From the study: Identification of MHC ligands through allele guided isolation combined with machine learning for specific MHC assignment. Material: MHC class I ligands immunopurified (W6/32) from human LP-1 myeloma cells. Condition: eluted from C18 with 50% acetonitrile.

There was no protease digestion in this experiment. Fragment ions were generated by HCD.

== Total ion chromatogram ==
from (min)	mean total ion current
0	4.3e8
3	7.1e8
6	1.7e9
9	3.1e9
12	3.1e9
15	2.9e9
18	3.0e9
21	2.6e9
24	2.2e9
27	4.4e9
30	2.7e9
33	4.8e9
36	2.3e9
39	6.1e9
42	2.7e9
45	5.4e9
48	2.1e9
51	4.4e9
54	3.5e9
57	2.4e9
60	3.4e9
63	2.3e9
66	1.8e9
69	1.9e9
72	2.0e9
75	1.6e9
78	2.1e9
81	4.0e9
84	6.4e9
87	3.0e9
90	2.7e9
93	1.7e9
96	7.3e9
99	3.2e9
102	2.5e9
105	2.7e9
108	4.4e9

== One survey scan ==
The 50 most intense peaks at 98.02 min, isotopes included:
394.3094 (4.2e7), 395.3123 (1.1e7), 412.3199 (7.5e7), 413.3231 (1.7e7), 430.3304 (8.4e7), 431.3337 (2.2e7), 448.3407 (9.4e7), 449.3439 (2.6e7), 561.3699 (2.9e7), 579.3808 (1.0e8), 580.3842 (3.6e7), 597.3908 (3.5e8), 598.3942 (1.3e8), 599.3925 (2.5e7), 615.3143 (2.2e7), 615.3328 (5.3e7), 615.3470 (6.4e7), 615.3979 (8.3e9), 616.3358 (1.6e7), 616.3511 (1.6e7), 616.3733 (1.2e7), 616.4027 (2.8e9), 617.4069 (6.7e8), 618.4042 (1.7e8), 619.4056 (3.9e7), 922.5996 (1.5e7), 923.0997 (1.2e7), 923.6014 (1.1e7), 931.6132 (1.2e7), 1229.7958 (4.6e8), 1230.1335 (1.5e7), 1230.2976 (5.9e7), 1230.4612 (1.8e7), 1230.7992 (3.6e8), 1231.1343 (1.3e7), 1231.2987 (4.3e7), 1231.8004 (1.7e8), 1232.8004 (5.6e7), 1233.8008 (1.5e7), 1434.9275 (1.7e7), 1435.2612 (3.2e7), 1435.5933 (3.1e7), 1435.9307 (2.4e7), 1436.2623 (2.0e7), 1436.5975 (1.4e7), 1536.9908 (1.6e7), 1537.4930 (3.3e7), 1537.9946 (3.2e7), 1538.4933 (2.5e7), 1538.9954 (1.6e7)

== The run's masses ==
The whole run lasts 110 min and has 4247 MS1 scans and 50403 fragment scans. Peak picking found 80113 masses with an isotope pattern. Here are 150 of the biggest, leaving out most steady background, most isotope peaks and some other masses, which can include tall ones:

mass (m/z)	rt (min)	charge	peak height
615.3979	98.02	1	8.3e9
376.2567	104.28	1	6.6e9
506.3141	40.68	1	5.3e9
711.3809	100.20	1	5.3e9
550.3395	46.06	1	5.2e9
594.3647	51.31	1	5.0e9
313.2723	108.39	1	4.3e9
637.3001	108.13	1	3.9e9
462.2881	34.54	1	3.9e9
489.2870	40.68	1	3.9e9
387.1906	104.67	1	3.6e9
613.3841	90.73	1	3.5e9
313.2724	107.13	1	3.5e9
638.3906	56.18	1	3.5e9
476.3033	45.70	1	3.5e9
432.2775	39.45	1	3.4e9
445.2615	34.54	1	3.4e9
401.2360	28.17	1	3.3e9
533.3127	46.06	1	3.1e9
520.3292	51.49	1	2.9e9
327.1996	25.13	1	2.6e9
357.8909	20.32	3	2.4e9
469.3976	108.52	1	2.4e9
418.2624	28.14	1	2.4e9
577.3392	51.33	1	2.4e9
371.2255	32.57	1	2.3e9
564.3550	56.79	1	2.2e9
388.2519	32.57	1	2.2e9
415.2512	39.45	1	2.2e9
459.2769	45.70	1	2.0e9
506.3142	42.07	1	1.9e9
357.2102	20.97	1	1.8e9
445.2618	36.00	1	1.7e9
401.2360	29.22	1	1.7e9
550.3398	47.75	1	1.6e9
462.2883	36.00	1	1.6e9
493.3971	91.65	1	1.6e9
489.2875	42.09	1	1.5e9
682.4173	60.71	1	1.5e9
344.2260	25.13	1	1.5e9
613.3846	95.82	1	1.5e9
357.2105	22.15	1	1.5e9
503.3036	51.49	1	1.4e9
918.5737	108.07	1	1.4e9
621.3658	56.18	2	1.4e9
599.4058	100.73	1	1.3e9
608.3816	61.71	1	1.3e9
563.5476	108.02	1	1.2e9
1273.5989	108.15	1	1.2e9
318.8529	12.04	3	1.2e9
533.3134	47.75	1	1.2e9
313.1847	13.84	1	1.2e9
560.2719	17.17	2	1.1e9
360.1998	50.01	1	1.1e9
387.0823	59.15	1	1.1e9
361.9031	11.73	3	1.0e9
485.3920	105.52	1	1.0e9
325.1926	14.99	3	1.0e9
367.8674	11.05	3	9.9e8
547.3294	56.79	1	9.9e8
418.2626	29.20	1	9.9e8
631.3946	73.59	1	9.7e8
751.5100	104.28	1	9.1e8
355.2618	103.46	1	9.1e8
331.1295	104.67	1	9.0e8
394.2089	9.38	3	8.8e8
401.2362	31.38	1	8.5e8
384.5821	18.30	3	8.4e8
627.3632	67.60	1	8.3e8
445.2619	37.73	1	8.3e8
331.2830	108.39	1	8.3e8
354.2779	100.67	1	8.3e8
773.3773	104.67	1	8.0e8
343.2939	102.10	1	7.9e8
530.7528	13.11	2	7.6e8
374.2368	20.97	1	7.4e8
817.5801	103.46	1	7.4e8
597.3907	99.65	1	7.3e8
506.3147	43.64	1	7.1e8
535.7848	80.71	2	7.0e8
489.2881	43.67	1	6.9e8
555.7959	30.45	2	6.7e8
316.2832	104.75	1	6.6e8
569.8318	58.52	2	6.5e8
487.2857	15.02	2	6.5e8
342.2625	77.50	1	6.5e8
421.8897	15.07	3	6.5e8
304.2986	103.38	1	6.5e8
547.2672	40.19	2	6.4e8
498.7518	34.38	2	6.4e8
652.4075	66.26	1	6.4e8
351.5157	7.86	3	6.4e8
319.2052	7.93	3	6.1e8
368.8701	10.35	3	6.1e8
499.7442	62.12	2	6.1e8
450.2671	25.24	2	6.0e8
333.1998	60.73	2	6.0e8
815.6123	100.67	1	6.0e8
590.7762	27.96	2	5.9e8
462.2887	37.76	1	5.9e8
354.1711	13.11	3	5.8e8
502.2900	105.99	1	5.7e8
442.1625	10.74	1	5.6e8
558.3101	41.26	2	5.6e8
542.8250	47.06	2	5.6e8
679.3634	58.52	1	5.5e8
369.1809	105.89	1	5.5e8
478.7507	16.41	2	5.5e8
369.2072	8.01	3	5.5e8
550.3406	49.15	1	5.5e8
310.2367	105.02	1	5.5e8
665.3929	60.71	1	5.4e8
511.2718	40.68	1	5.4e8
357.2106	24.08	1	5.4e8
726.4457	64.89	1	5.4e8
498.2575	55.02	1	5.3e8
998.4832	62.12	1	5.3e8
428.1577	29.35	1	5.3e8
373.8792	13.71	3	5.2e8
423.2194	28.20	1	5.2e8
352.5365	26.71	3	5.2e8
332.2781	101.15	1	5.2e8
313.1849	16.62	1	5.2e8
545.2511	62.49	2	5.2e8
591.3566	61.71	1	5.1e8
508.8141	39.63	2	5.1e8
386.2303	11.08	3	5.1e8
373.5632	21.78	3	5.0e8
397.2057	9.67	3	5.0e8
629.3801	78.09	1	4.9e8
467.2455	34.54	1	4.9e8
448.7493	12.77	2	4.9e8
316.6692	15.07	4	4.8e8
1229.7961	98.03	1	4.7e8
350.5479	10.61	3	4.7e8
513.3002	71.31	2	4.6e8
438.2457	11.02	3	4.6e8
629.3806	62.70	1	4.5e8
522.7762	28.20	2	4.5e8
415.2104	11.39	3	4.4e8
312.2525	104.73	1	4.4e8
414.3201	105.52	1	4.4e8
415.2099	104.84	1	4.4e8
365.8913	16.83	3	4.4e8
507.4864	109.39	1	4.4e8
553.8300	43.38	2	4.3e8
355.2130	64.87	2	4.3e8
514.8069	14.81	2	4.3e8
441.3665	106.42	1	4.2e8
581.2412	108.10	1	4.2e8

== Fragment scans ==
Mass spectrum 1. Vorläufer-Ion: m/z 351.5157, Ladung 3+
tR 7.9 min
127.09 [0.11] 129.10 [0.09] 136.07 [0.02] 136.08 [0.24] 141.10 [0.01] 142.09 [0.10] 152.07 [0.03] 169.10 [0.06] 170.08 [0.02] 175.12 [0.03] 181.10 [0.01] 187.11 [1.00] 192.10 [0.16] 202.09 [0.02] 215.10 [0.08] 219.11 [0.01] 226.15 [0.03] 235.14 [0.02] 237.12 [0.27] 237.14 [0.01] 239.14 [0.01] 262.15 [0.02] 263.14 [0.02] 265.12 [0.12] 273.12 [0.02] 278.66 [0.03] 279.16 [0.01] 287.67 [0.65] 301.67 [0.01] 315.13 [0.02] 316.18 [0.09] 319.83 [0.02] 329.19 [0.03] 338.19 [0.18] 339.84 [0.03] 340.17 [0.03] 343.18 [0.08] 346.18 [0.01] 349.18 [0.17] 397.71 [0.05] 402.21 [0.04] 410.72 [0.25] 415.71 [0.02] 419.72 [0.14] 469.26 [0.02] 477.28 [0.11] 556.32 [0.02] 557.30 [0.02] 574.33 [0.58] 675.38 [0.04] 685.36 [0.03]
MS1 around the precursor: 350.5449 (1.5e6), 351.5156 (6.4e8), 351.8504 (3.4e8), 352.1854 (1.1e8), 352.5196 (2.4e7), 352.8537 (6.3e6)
Proposed peptide: DVYTPKSSR
Certainty: firm, 99%
From: Casein kinase II subunit beta (CSNK2B, P67870)
Peaks accounted for: a2 = 187.11, y5(2+) = 287.67, y5 = 574.33, int. YT-CO = 237.12, y7-H2O(2+) = 410.72, Y immonium = 136.08, y6(2+) = 338.19, y3 = 349.18, y7(2+) = 419.72, int. YT = 265.12, y4 = 477.28, b2 = 215.10, y6 = 675.38, y6-H2O(2+) = 329.19, y5-H2O(2+) = 278.66, int. PK = 226.15, y1 = 175.12, y8(2+) = 469.26, y5-NH3 = 557.30, int. VY = 263.14, y5-H2O = 556.32, y2 = 262.15, int. VY-CO = 235.14, y5-NH3(2+) = 279.16, y4(2+) = 239.14

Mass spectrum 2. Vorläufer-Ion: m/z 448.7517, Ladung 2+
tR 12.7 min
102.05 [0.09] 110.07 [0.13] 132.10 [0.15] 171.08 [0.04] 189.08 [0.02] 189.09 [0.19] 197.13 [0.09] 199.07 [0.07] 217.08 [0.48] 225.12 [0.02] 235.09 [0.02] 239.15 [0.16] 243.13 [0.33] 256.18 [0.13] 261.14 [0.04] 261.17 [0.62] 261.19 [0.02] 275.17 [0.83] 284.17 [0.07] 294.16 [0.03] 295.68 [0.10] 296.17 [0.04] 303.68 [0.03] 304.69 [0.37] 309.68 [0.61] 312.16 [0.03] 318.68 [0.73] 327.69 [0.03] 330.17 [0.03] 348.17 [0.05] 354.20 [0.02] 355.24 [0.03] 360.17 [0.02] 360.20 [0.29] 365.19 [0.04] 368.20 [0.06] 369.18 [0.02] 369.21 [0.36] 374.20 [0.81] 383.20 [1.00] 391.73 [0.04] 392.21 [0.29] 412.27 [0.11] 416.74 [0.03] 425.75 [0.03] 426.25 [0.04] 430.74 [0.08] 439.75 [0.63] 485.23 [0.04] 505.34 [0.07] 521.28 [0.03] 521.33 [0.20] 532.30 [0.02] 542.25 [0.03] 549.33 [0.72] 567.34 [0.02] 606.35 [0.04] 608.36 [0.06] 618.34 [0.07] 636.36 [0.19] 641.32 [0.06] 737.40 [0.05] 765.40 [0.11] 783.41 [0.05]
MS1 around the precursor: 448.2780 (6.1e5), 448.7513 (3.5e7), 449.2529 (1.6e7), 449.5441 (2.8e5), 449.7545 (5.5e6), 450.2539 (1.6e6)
Proposed peptide: VRVGHSEL
Certainty: firm, 99%
From: V-type proton ATPase catalytic subunit A (ATP6V1A, P38606)
Peaks accounted for: b7(2+) = 383.20, b5(2+) = 275.17, b7-H2O(2+) = 374.20, b6(2+) = 318.68, b5 = 549.33, precursor-H2O(2+) = 439.75, b6-H2O(2+) = 309.68, int. SE = 217.08, y2-H2O = 243.13, a5 = 521.33, int. SE-CO = 189.09, b6 = 636.36, b2-NH3 = 239.15, y1 = 132.10, b2 = 256.18, H immonium = 110.07, b4 = 412.27, b7 = 765.40, E immonium = 102.05, int. SE-H2O = 199.07, b6-H2O = 618.34, y6 = 641.32, a6 = 608.36, y3 = 348.17, a7 = 737.40, y2 = 261.14, y4 = 485.23, y3-H2O = 330.17, int. VGH = 294.16, y5 = 542.25, b3 = 355.24, b5-NH3 = 532.30

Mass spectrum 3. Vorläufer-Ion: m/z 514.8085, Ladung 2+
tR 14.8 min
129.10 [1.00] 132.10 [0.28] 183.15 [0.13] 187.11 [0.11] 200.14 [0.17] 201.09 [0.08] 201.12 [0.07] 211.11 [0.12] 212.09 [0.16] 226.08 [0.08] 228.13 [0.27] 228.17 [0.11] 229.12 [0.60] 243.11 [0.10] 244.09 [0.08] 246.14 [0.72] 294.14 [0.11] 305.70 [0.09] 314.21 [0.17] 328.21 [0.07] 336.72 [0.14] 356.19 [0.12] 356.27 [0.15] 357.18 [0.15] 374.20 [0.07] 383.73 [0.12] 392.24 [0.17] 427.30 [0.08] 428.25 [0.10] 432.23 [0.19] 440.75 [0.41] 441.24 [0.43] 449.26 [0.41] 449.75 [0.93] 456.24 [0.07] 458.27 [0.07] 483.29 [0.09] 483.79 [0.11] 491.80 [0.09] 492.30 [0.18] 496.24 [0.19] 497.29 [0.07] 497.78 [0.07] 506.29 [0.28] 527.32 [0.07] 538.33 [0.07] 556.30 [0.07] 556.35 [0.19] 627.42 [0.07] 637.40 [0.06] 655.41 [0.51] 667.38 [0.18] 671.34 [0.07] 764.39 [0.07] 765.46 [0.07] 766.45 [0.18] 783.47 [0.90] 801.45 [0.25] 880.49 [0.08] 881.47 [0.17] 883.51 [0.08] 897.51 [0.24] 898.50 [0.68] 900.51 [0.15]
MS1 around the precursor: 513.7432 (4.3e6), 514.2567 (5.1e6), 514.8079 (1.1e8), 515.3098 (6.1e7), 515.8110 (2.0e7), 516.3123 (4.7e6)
Proposed peptide: KVKAEVQNL
Certainty: firm, 99%
From: Catenin alpha-1 (CTNNA1, P35221) (or a close relative)
Peaks accounted for: b7 = 783.47, y2 = 246.14, y2-NH3 = 229.12, b6 = 655.41, b8(2+) = 449.26, b8-NH3(2+) = 440.75, precursor-NH3(2+) = 506.29, y1 = 132.10, y2-H2O = 228.13, y7 = 801.45, b8 = 897.51, b5 = 556.35, b7-NH3 = 766.45, b7(2+) = 392.24, int. KA = 200.14, y3-NH3 = 357.18, y8 = 900.51, b3 = 356.27, y3-H2O = 356.19, b7-NH3(2+) = 383.73, b2 = 228.17, int. QN = 243.11, int. VKAE = 428.25, int. AE = 201.09, b8-NH3 = 880.49, b4 = 427.30, b7-H2O = 765.46, y4-NH3 = 456.24, b6(2+) = 328.21, y3 = 374.20, a6 = 627.42, b5-H2O = 538.33, b6-H2O = 637.40

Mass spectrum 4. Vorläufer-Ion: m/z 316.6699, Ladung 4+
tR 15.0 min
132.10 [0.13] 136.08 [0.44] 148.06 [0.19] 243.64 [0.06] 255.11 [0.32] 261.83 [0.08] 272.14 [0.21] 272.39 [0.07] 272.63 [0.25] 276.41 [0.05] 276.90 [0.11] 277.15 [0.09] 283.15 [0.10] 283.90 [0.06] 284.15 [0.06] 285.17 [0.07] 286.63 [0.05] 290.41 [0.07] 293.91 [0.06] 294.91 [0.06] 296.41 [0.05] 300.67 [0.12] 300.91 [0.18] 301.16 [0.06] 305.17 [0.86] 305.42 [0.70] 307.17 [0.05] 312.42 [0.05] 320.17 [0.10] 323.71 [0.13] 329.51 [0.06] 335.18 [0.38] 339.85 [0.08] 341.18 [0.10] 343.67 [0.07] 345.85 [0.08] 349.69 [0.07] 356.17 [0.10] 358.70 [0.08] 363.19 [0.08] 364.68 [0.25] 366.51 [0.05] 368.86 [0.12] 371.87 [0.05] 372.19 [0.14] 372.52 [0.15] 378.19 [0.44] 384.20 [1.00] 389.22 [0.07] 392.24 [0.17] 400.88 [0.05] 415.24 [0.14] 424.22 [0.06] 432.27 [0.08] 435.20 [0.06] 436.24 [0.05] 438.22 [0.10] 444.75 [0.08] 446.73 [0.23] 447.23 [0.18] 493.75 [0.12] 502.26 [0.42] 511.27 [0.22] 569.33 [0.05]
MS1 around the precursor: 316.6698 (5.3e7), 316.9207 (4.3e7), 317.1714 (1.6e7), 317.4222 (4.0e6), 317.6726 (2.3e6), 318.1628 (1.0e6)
Proposed peptide: DRYHRFKEL
Certainty: firm, 99%
From: Spectrin alpha chain, non-erythrocytic 1 (SPTAN1, Q13813)
Peaks accounted for: Y immonium = 136.08, b8(3+) = 378.19, b7(2+) = 502.26, b7(3+) = 335.18, b2-NH3 = 255.11, b5(2+) = 364.68, b2 = 272.14, y6(2+) = 415.24, y1 = 132.10, b7-NH3(2+) = 493.75, b6(2+) = 438.22, b5-NH3(2+) = 356.17, int. RFK = 432.27, b3 = 435.20, int. HRFK = 569.33, precursor-NH3(4+) = 312.42, b4(2+) = 286.63

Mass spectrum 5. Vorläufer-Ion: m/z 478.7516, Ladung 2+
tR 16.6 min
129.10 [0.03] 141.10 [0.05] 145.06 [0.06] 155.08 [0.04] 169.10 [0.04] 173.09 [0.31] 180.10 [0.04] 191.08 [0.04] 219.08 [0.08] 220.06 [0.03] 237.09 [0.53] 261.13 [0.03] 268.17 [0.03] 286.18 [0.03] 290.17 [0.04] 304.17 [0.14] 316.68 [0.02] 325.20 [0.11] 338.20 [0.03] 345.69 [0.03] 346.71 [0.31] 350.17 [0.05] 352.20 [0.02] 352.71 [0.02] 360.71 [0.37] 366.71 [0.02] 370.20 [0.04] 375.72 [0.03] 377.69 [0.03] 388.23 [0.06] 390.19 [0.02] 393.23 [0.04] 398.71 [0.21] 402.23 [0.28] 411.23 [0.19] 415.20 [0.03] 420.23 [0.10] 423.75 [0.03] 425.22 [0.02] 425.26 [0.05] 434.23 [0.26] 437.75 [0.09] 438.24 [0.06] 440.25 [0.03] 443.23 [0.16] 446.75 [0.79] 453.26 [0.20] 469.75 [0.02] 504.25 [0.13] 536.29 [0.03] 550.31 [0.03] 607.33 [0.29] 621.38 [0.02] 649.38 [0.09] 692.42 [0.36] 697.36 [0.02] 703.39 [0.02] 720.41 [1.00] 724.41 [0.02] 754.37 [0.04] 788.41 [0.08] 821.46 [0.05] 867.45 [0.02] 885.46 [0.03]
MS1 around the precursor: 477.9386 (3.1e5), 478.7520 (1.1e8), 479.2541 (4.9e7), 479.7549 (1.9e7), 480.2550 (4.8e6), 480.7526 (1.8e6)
Proposed peptide: APRQPGLM[+15.9949]A
Certainty: firm, 99%
From: Coiled-coil-helix-coiled-coil-helix domain-containing protein 2 (CHCHD2, Q9Y6H1) (or a close relative)
Peaks accounted for: b7 = 720.41, precursor-CH4SO(2+) = 446.75, y2 = 237.09, b7(2+) = 360.71, a7 = 692.42, y2-CH4SO = 173.09, b6 = 607.33, b8(2+) = 434.23, b4 = 453.26, y8-CH4SO(2+) = 411.23, y8(2+) = 443.23, b6(2+) = 304.17, y5 = 504.25, b3 = 325.20, int. PRQPGL = 649.38, y2-H2O = 219.08, y7 = 788.41, a4 = 425.26, a2 = 141.10, y3 = 350.17, y8-CH4SO = 821.46, int. PG = 155.08, b2 = 169.10, y8 = 885.46, int. LM[+15.9949] = 261.13, int. PGLM[+15.9949] = 415.20, y3-CH4SO = 286.18, y5-CH4SO = 440.25, int. PRQPG = 536.29, int. PGL = 268.17, b5 = 550.31, b7-NH3 = 703.39, precursor-H2O(2+) = 469.75, b8-H2O(2+) = 425.22, y7-CH4SO = 724.41, b7-NH3(2+) = 352.20, b8 = 867.45

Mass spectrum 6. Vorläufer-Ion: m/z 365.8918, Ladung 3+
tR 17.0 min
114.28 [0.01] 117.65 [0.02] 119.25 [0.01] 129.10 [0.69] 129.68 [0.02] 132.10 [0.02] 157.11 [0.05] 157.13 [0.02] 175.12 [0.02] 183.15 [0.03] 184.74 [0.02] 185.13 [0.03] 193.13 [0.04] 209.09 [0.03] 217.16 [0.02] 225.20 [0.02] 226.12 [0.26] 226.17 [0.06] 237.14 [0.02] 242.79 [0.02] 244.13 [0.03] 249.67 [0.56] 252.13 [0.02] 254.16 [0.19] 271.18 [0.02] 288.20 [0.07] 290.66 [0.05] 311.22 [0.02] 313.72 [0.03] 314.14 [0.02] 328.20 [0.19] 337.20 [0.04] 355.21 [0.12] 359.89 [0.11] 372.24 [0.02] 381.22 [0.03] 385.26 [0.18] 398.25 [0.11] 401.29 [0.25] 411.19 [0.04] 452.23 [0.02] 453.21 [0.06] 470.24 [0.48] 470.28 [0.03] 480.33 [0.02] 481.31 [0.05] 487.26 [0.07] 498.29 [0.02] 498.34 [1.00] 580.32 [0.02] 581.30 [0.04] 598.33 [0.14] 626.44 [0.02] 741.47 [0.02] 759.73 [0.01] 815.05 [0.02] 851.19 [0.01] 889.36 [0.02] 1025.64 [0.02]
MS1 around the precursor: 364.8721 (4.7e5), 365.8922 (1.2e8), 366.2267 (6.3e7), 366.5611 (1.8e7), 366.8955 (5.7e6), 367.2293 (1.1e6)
Proposed peptide: RPTDKPLRL
Certainty: firm, 99%
From: Elongation factor 1-alpha 1 (EEF1A1, P68104) (or a close relative)
Peaks accounted for: y4 = 498.34, y4(2+) = 249.67, b4 = 470.24, y3 = 401.29, b2 = 254.16, b5 = 598.33, b3 = 355.21, precursor-H2O(3+) = 359.89, y2 = 288.20, a2 = 226.17, b4-NH3 = 453.21, b5-H2O(2+) = 290.66, y4-NH3 = 481.31, b5-NH3 = 581.30, b3-H2O = 337.20, int. DK = 244.13, y8(2+) = 470.28, y5(2+) = 313.72, b4-H2O = 452.23, b2-NH3 = 237.14, y5 = 626.44, int. PTD = 314.14, y4-H2O = 480.33, b5-H2O = 580.32, y2-NH3 = 271.18, y6 = 741.47, y1 = 132.10

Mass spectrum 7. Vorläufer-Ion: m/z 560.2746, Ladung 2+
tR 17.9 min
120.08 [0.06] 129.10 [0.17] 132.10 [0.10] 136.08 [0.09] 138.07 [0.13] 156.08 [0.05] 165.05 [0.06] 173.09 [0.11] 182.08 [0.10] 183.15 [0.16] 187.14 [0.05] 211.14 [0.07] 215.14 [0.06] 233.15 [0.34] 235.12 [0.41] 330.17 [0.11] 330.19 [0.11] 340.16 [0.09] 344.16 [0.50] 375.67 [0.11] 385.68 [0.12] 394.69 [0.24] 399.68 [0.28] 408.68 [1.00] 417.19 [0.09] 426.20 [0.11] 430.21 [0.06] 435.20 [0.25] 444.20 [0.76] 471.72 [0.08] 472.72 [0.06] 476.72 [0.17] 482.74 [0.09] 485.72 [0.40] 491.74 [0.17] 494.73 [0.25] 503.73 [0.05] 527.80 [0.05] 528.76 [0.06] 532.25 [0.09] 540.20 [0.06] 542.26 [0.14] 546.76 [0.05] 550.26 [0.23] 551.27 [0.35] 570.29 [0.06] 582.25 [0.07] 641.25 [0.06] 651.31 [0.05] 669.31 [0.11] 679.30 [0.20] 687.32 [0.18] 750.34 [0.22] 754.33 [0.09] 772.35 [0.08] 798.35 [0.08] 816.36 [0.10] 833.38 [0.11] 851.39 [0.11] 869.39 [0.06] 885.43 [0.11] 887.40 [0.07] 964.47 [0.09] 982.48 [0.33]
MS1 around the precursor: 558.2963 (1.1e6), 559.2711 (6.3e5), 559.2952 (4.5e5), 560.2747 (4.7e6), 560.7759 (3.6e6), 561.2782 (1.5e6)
Proposed peptide: HPISDHEATL
Certainty: tentative, 50%
Alternative assignments: HPLSDHEATL, tentative, 50%
The sequence fits with Ile and with Leu.
From: HLA class I histocompatibility antigen, B alpha chain (HLA-B, P01889) (or a close relative)
Peaks accounted for under the best match: b7(2+) = 408.68, b8(2+) = 444.20, b6(2+) = 344.16, b2 = 235.12, b9-H2O(2+) = 485.72, precursor-H2O(2+) = 551.27, y2 = 233.15, y9 = 982.48, b7-H2O(2+) = 399.68, b8-H2O(2+) = 435.20, b9(2+) = 494.73, b5 = 550.26, int. PISDHE = 679.30, b6 = 687.32, y9(2+) = 491.74, int. PI-CO = 183.15, y8 = 885.43, int. AT = 173.09, b6-H2O = 669.31, b3-H2O = 330.19, b7 = 816.36, y1 = 132.10, y9-H2O(2+) = 482.74, y9-H2O = 964.47, b5-H2O = 532.25, y7-H2O = 754.33, b7-H2O = 798.35, y7 = 772.35, b8 = 887.40, int. PI = 211.14, y2-H2O = 215.14, y5 = 570.29, b8-H2O = 869.39

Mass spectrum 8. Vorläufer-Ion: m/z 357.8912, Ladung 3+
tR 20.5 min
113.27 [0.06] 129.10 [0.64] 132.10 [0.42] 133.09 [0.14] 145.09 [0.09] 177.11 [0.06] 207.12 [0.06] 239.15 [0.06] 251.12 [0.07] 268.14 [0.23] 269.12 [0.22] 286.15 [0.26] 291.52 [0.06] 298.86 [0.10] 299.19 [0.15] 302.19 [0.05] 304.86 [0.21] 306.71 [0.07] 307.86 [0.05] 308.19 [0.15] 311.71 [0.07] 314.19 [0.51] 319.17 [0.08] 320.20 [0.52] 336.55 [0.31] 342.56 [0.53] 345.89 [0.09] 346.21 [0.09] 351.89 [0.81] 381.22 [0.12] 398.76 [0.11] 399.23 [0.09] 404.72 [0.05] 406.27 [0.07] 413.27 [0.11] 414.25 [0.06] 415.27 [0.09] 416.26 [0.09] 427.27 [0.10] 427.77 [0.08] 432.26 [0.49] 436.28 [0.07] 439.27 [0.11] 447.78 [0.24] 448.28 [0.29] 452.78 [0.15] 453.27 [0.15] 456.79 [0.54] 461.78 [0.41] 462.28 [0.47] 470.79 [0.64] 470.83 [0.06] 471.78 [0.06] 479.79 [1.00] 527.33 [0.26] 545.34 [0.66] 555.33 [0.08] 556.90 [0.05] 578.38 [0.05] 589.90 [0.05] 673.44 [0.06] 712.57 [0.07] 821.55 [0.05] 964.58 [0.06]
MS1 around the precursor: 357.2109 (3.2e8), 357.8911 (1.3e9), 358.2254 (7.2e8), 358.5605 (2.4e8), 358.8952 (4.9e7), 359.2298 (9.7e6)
Proposed peptide: ERLKIRGSL
Certainty: firm, 99%
From: Small ribosomal subunit protein eS25 (RPS25, P62851)
Peaks accounted for: precursor-H2O(3+) = 351.89, y5 = 545.34, b8(2+) = 470.79, y4 = 432.26, b8-NH3(2+) = 462.28, y1 = 132.10, b8-H2O(2+) = 461.78, b2 = 286.15, b4 = 527.33, b2-H2O = 268.14, b2-NH3 = 269.12, b3-H2O = 381.22, b6(2+) = 398.76, b7(2+) = 427.27, b3 = 399.23, b5-H2O(2+) = 311.71, y4-H2O = 414.25, y6 = 673.44

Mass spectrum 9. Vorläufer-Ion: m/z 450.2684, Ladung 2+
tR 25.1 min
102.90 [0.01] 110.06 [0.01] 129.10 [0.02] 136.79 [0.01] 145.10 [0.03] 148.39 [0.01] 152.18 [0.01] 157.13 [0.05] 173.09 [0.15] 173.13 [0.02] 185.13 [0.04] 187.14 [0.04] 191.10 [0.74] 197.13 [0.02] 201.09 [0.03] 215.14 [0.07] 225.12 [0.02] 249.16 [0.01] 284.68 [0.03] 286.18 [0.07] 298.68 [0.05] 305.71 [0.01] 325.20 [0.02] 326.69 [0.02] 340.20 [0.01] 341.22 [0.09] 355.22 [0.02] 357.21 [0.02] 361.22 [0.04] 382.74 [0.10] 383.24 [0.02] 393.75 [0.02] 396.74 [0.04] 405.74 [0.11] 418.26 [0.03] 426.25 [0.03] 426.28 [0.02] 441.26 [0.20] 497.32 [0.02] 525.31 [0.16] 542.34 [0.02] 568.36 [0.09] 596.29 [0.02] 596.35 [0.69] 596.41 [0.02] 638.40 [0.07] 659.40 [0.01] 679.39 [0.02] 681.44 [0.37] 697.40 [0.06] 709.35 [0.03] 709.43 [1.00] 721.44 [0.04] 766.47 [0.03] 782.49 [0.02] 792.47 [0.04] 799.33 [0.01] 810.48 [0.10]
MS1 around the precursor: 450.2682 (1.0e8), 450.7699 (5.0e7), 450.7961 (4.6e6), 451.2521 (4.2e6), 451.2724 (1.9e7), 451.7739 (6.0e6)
Proposed peptide: APRTVALTA
Certainty: firm, 99%
From: HLA class II histocompatibility antigen, DP beta 1 chain (HLA-DPB1, P04440)
Peaks accounted for: b7 = 709.43, y2 = 191.10, b6 = 596.35, a7 = 681.44, precursor-H2O(2+) = 441.26, b5 = 525.31, y2-H2O = 173.09, b8(2+) = 405.74, b8 = 810.48, a6 = 568.36, y3-H2O = 286.18, int. PRTVAL = 638.40, int. LT = 215.14, b6(2+) = 298.68, int. AL-CO = 157.13, int. LT-CO = 187.14, b8-H2O = 792.47, int. AL = 185.13, b8-H2O(2+) = 396.74, b4 = 426.25, a5 = 497.32, a8 = 782.49, b3 = 325.20, b7(2+) = 355.22, y4-H2O = 357.21, int. LT-H2O = 197.13

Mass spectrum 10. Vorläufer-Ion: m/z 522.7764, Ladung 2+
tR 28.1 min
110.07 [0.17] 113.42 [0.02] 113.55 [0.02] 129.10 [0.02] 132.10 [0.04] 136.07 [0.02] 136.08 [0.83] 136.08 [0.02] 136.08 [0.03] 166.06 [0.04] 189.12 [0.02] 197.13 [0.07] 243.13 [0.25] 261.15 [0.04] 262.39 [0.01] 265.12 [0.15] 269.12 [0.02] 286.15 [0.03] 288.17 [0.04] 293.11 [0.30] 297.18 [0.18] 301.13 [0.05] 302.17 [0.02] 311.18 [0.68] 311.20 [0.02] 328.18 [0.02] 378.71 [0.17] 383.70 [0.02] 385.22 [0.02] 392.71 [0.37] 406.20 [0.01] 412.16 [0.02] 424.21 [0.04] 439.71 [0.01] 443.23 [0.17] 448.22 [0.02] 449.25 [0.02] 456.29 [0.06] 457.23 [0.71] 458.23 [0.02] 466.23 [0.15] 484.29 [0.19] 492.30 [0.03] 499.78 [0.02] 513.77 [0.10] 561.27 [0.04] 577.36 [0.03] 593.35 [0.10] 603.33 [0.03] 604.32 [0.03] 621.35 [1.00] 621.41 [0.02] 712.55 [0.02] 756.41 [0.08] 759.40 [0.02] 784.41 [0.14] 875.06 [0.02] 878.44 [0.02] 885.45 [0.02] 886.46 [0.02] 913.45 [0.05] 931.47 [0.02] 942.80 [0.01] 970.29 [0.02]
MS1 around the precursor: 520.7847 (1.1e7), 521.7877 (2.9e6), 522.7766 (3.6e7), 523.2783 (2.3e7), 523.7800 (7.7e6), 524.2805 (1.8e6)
Proposed peptide: ERVVHYEI
Certainty: firm, 99%
From: NADH dehydrogenase [ubiquinone] 1 beta subcomplex subunit 8, mitochondrial (NDUFB8, O95169)
Peaks accounted for: b5 = 621.35, Y immonium = 136.08, b7(2+) = 457.23, b5(2+) = 311.18, b6(2+) = 392.71, int. YE = 293.11, y2-H2O = 243.13, b4 = 484.29, H immonium = 110.07, int. YE-CO = 265.12, b6 = 784.41, a5 = 593.35, precursor-H2O(2+) = 513.77, a6 = 756.41, a4 = 456.29, b7 = 913.45, int. HY = 301.13, y2 = 261.15, y1 = 132.10, y4 = 561.27, y3 = 424.21, b2 = 286.15, int. RVVH = 492.30, b5-NH3 = 604.32, b5-H2O = 603.33, b7-H2O(2+) = 448.22, b6-H2O(2+) = 383.70, y6 = 759.40, y7-H2O(2+) = 449.25, b2-NH3 = 269.12, b3 = 385.22, b5-H2O(2+) = 302.17, y3-H2O = 406.20

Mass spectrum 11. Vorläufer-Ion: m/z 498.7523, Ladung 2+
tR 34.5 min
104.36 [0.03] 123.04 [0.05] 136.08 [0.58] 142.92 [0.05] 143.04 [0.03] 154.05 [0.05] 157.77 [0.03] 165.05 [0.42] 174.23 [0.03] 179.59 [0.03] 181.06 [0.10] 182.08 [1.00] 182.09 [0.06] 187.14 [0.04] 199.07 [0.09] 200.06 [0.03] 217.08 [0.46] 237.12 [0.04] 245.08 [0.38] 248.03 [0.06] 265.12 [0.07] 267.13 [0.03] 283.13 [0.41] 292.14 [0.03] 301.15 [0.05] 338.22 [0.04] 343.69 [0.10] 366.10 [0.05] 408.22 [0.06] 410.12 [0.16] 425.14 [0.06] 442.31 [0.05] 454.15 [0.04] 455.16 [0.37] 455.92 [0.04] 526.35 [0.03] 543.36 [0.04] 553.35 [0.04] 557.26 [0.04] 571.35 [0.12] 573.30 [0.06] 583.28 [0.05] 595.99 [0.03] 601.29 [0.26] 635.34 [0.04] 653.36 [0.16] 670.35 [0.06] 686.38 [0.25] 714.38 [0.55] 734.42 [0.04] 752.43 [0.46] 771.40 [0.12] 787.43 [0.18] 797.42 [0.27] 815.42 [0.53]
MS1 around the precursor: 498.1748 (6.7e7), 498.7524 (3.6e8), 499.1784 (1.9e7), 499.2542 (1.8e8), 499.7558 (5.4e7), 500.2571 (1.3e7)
Proposed peptide: DEVRTLTY
Certainty: firm, 99%
From: Protein arginine N-methyltransferase 1 (PRMT1, Q99873) (or a close relative)
Peaks accounted for: y1 = 182.08, Y immonium = 136.08, b6 = 714.38, b7 = 815.42, y6 = 752.43, a2 = 217.08, y2 = 283.13, b2 = 245.08, b7-H2O = 797.42, b5 = 601.29, a6 = 686.38, a7 = 787.43, y5 = 653.36, y2-H2O = 265.12, b7(2+) = 408.22, a5 = 573.30, b5-H2O = 583.28, b5(2+) = 301.15, y6-H2O = 734.42, b5-H2O(2+) = 292.14

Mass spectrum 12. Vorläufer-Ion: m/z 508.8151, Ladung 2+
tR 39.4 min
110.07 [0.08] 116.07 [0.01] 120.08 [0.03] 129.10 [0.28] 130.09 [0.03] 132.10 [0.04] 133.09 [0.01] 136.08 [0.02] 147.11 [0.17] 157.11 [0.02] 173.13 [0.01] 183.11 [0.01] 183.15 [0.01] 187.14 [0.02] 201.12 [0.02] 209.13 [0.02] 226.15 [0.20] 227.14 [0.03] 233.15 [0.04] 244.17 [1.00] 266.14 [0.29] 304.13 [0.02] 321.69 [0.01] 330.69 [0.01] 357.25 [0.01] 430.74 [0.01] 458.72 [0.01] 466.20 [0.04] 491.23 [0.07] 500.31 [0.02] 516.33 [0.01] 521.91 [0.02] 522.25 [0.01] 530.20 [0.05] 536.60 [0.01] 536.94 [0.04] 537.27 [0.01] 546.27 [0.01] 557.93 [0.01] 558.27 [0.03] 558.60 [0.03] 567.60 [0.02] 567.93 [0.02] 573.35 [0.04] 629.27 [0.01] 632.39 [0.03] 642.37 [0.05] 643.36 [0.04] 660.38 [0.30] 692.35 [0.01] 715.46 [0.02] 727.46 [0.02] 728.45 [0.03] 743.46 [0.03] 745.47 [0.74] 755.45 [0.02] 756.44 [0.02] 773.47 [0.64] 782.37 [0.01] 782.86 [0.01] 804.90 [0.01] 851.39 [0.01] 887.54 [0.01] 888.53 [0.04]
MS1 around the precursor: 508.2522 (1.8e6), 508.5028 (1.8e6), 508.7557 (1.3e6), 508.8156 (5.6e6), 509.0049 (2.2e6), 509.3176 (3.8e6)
Proposed peptide: RLFVGSIPK
Certainty: firm, 99%
From: Heterogeneous nuclear ribonucleoprotein Q (SYNCRIP, O60506) (or a close relative)
Peaks accounted for: y2 = 244.17, a7 = 745.47, b7 = 773.47, b6 = 660.38, y1-H2O = 129.10, y2-H2O = 226.15, y1 = 147.11, b6-H2O = 642.37, b5 = 573.35, y1-NH3 = 130.09, a6 = 632.39, F immonium = 120.08, y2-NH3 = 227.14, b7-NH3 = 756.44, b7-H2O = 755.45, precursor-NH3(2+) = 500.31, int. SI = 201.12, y3 = 357.25, b6(2+) = 330.69, b4 = 516.33, int. SI-H2O = 183.11, b6-H2O(2+) = 321.69, int. SI-CO = 173.13

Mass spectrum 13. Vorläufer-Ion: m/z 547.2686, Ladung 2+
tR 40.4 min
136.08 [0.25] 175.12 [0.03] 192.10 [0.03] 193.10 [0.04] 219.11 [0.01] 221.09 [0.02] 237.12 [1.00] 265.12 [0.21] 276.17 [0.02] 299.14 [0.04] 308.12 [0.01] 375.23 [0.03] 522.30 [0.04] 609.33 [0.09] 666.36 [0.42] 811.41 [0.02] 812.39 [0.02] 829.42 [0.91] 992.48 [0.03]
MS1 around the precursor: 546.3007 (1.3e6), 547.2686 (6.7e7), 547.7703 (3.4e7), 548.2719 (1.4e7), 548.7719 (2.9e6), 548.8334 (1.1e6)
Proposed peptide: TYYGSFVTR
Certainty: firm, 99%
From: Eukaryotic translation initiation factor 3 subunit H (EIF3H, O15372)
Peaks accounted for: a2 = 237.12, y7 = 829.42, y6 = 666.36, Y immonium = 136.08, b2 = 265.12, y5 = 609.33, y4 = 522.30, int. YG-CO = 193.10, y8 = 992.48, y1 = 175.12, y3 = 375.23, int. YG = 221.09, y2 = 276.17, y7-NH3 = 812.39, y7-H2O = 811.41, int. YGS = 308.12

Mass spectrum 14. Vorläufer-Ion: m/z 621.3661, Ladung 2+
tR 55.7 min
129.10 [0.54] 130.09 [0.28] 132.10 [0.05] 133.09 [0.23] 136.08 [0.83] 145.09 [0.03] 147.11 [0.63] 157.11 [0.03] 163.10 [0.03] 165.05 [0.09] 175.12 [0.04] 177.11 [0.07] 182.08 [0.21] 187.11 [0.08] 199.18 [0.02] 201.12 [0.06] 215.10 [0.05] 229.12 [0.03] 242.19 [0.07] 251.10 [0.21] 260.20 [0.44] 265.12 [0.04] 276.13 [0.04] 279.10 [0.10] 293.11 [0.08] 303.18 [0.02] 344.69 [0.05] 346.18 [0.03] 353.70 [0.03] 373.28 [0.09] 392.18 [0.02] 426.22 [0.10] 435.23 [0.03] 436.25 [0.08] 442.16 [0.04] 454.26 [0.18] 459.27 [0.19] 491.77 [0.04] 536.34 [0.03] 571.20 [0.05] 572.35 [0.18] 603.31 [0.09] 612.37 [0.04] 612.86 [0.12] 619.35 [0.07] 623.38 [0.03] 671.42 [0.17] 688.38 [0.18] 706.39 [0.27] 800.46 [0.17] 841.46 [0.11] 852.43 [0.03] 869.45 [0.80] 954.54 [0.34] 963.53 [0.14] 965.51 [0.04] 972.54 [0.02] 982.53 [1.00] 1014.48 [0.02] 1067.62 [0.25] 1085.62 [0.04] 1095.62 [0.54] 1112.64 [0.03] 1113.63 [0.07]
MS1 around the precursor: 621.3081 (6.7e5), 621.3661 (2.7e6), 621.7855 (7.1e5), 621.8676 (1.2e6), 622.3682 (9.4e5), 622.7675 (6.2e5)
Proposed peptide: RLYSVSYLLK
Certainty: firm, 99%
From: Filamin-A (FLNA, P21333)
Peaks accounted for: b8 = 982.53, Y immonium = 136.08, b7 = 869.45, y1 = 147.11, b9 = 1095.62, y1-H2O = 129.10, y2 = 260.20, a8 = 954.54, y1-NH3 = 130.09, b6 = 706.39, a9 = 1067.62, int. YS = 251.10, b6-H2O = 688.38, precursor-NH3(2+) = 612.86, a7 = 841.46, b7-H2O(2+) = 426.22, y3 = 373.28, int. SV = 187.11, y2-H2O = 242.19, b5 = 619.35, b6-H2O(2+) = 344.69, b8-NH3 = 965.51, y9 = 1085.62, b8(2+) = 491.77, b7-NH3 = 852.43, b7(2+) = 435.23, b6(2+) = 353.70, y4 = 536.34, y5 = 623.38, y8 = 972.54

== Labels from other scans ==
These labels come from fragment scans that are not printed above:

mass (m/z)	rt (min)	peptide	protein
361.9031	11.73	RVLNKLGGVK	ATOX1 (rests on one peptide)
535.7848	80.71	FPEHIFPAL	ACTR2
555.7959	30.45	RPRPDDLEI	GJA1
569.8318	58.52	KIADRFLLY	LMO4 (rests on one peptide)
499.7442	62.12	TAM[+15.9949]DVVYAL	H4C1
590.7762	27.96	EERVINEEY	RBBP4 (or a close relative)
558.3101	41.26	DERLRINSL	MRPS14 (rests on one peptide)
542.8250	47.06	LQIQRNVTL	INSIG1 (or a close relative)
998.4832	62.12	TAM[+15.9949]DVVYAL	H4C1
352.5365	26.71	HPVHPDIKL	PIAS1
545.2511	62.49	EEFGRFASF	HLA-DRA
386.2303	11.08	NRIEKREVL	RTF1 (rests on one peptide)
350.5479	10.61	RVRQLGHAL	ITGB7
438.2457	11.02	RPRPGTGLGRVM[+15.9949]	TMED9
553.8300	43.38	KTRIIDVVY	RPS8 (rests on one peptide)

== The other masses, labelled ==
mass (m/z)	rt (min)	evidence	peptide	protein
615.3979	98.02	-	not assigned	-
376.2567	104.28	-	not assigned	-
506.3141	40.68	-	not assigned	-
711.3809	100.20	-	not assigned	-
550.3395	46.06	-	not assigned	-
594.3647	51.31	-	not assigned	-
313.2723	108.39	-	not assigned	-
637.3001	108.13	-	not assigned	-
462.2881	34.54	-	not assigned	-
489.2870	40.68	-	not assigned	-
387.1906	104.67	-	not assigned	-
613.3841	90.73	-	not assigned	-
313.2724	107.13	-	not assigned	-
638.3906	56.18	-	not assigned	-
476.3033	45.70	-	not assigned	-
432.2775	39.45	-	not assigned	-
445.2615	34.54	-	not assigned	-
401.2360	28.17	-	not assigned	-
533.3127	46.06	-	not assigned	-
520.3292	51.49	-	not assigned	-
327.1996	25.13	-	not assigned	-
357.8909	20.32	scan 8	ERLKIRGSL	RPS25
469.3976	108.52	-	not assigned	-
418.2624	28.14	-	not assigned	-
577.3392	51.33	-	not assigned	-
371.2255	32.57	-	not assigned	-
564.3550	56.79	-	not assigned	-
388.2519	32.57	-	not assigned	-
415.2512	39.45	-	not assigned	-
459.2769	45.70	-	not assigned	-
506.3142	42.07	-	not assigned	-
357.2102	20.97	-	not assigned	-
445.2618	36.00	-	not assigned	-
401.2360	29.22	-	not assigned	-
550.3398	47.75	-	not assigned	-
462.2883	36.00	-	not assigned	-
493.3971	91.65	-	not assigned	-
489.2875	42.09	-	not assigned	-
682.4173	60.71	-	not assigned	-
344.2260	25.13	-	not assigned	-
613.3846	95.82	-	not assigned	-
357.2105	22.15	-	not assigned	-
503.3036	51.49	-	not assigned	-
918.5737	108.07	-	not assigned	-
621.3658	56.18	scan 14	RLYSVSYLLK	FLNA
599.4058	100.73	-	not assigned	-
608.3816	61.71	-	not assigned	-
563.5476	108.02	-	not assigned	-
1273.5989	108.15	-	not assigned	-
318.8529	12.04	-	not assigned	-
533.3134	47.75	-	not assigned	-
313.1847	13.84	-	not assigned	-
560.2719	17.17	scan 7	HPISDHEATL (I or L uncertain)	HLA-B (or a close relative)
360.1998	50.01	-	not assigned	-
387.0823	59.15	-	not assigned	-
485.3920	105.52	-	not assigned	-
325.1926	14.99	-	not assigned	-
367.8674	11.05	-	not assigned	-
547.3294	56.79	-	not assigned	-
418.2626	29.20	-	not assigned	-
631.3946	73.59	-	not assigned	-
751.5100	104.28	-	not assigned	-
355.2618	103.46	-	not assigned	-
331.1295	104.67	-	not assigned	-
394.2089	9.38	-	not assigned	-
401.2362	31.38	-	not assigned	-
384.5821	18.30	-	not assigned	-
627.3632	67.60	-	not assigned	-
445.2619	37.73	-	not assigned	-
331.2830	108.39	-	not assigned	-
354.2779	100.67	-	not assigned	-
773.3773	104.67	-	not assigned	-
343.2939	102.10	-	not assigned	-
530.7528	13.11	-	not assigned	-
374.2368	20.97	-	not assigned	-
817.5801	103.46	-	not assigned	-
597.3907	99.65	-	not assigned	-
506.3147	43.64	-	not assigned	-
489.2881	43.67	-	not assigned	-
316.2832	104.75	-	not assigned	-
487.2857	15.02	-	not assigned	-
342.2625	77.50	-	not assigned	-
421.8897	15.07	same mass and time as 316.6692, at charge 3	DRYHRFKEL	SPTAN1
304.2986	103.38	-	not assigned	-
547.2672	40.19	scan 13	TYYGSFVTR	EIF3H
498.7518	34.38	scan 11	DEVRTLTY	PRMT1 (or a close relative)
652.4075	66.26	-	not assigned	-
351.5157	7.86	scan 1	DVYTPKSSR	CSNK2B
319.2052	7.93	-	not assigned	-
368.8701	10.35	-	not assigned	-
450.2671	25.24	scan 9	APRTVALTA	HLA-DPB1
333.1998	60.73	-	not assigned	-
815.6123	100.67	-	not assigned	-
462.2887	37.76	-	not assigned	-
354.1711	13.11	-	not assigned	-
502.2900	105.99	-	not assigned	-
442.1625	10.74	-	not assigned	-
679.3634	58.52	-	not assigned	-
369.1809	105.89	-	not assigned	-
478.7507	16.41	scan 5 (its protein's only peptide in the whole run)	APRQPGLM[+15.9949]A	CHCHD2 (or a close relative) (rests on one peptide)
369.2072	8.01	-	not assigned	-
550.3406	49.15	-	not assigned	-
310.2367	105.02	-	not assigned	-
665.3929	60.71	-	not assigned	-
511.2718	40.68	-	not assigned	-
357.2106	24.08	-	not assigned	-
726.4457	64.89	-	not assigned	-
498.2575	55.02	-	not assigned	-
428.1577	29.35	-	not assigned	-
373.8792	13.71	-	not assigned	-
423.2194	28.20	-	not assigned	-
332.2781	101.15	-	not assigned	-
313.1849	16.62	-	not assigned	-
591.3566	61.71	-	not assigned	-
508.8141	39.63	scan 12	RLFVGSIPK	SYNCRIP (or a close relative)
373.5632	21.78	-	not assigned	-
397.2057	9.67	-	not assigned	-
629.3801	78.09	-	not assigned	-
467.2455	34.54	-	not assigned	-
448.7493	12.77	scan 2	VRVGHSEL	ATP6V1A
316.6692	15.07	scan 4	DRYHRFKEL	SPTAN1
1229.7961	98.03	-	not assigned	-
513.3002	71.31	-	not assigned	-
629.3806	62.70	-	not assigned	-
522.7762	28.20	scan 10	ERVVHYEI	NDUFB8
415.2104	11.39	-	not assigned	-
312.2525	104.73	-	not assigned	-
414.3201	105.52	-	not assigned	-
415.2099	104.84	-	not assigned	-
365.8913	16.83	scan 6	RPTDKPLRL	EEF1A1 (or a close relative)
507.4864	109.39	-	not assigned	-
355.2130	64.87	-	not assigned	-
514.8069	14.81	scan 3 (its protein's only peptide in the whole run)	KVKAEVQNL	CTNNA1 (or a close relative) (rests on one peptide)
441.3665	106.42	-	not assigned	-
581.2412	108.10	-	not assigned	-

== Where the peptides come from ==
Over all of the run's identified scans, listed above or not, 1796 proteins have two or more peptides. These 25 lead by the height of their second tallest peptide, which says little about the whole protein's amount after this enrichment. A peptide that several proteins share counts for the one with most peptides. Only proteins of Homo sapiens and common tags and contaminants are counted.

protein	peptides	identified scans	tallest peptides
Integrin beta-7 (ITGB7, P26010)	12	13	4.7e8 3.2e8 6.8e7
HLA class I histocompatibility antigen, B alpha chain (HLA-B, P01889)	24	36	1.1e9 2.6e8 7.4e7
Chromobox protein homolog 3 (CBX3, Q13185)	4	5	2.5e8 2.5e8 2.3e7
Coatomer subunit gamma-1 (COPG1, Q9Y678)	7	11	4.1e8 2.3e8 1.8e7
Protein phosphatase inhibitor 2 (PPP1R2, P41236)	5	8	2.3e8 2.2e8 6.8e6
HLA class II histocompatibility antigen, DR alpha chain (HLA-DRA, P01903)	37	42	5.2e8 2.1e8 1.9e8
Beta-2-microglobulin (B2M, P61769)	34	65	2.5e8 2.0e8 1.7e8
Filamin-A (FLNA, P21333)	13	18	1.4e9 1.9e8 2.7e7
Fatty acid synthase (FASN, P49327)	22	29	2.1e8 1.8e8 1.0e8
Trafficking protein particle complex subunit 4 (TRAPPC4, Q9Y296)	5	6	4.1e8 1.8e8 4.6e7
DNA-dependent protein kinase catalytic subunit (PRKDC, P78527)	22	26	1.6e8 1.4e8 7.1e7
Collagen alpha-1(VI) chain (COL6A1, P12109)	10	15	1.5e8 1.4e8 1.0e8
Nicotinamide phosphoribosyltransferase (NAMPT, P43490)	6	8	1.5e8 1.4e8 4.6e6
Cytokine receptor common subunit gamma (IL2RG, P31785)	11	15	1.8e8 1.3e8 3.1e7
Cell cycle progression protein 1 (CCPG1, Q9ULG6)	4	7	1.9e8 1.3e8 6.7e6
Heterogeneous nuclear ribonucleoprotein M (HNRNPM, P52272)	4	6	2.8e8 1.3e8 1.6e7
HLA class II histocompatibility antigen, DP beta 1 chain (HLA-DPB1, P04440)	3	6	6.0e8 1.3e8 1.7e6
CD70 antigen (CD70, P32970)	2	4	3.1e8 1.3e8
Protein arginine N-methyltransferase 1 (PRMT1, Q99873)	2	4	6.4e8 1.2e8
G1/S-specific cyclin-D3 (CCND3, P30281)	4	7	2.2e8 1.1e8 1.6e7
Cofilin-1 (CFL1, P23528)	23	28	1.0e8 1.0e8 2.9e7
Guanine nucleotide-binding protein G(s) subunit alpha isoforms short (GNAS, P63092)	6	9	1.1e8 1.0e8 9.4e7
Eukaryotic translation initiation factor 3 subunit H (EIF3H, O15372)	2	4	6.4e8 1.0e8
HLA class I histocompatibility antigen, alpha chain E (HLA-E, P13747)	3	3	1.2e8 1.0e8 2.0e6
Ubiquitin-conjugating enzyme E2 T (UBE2T, Q9NPD8)	2	5	1.2e8 9.1e7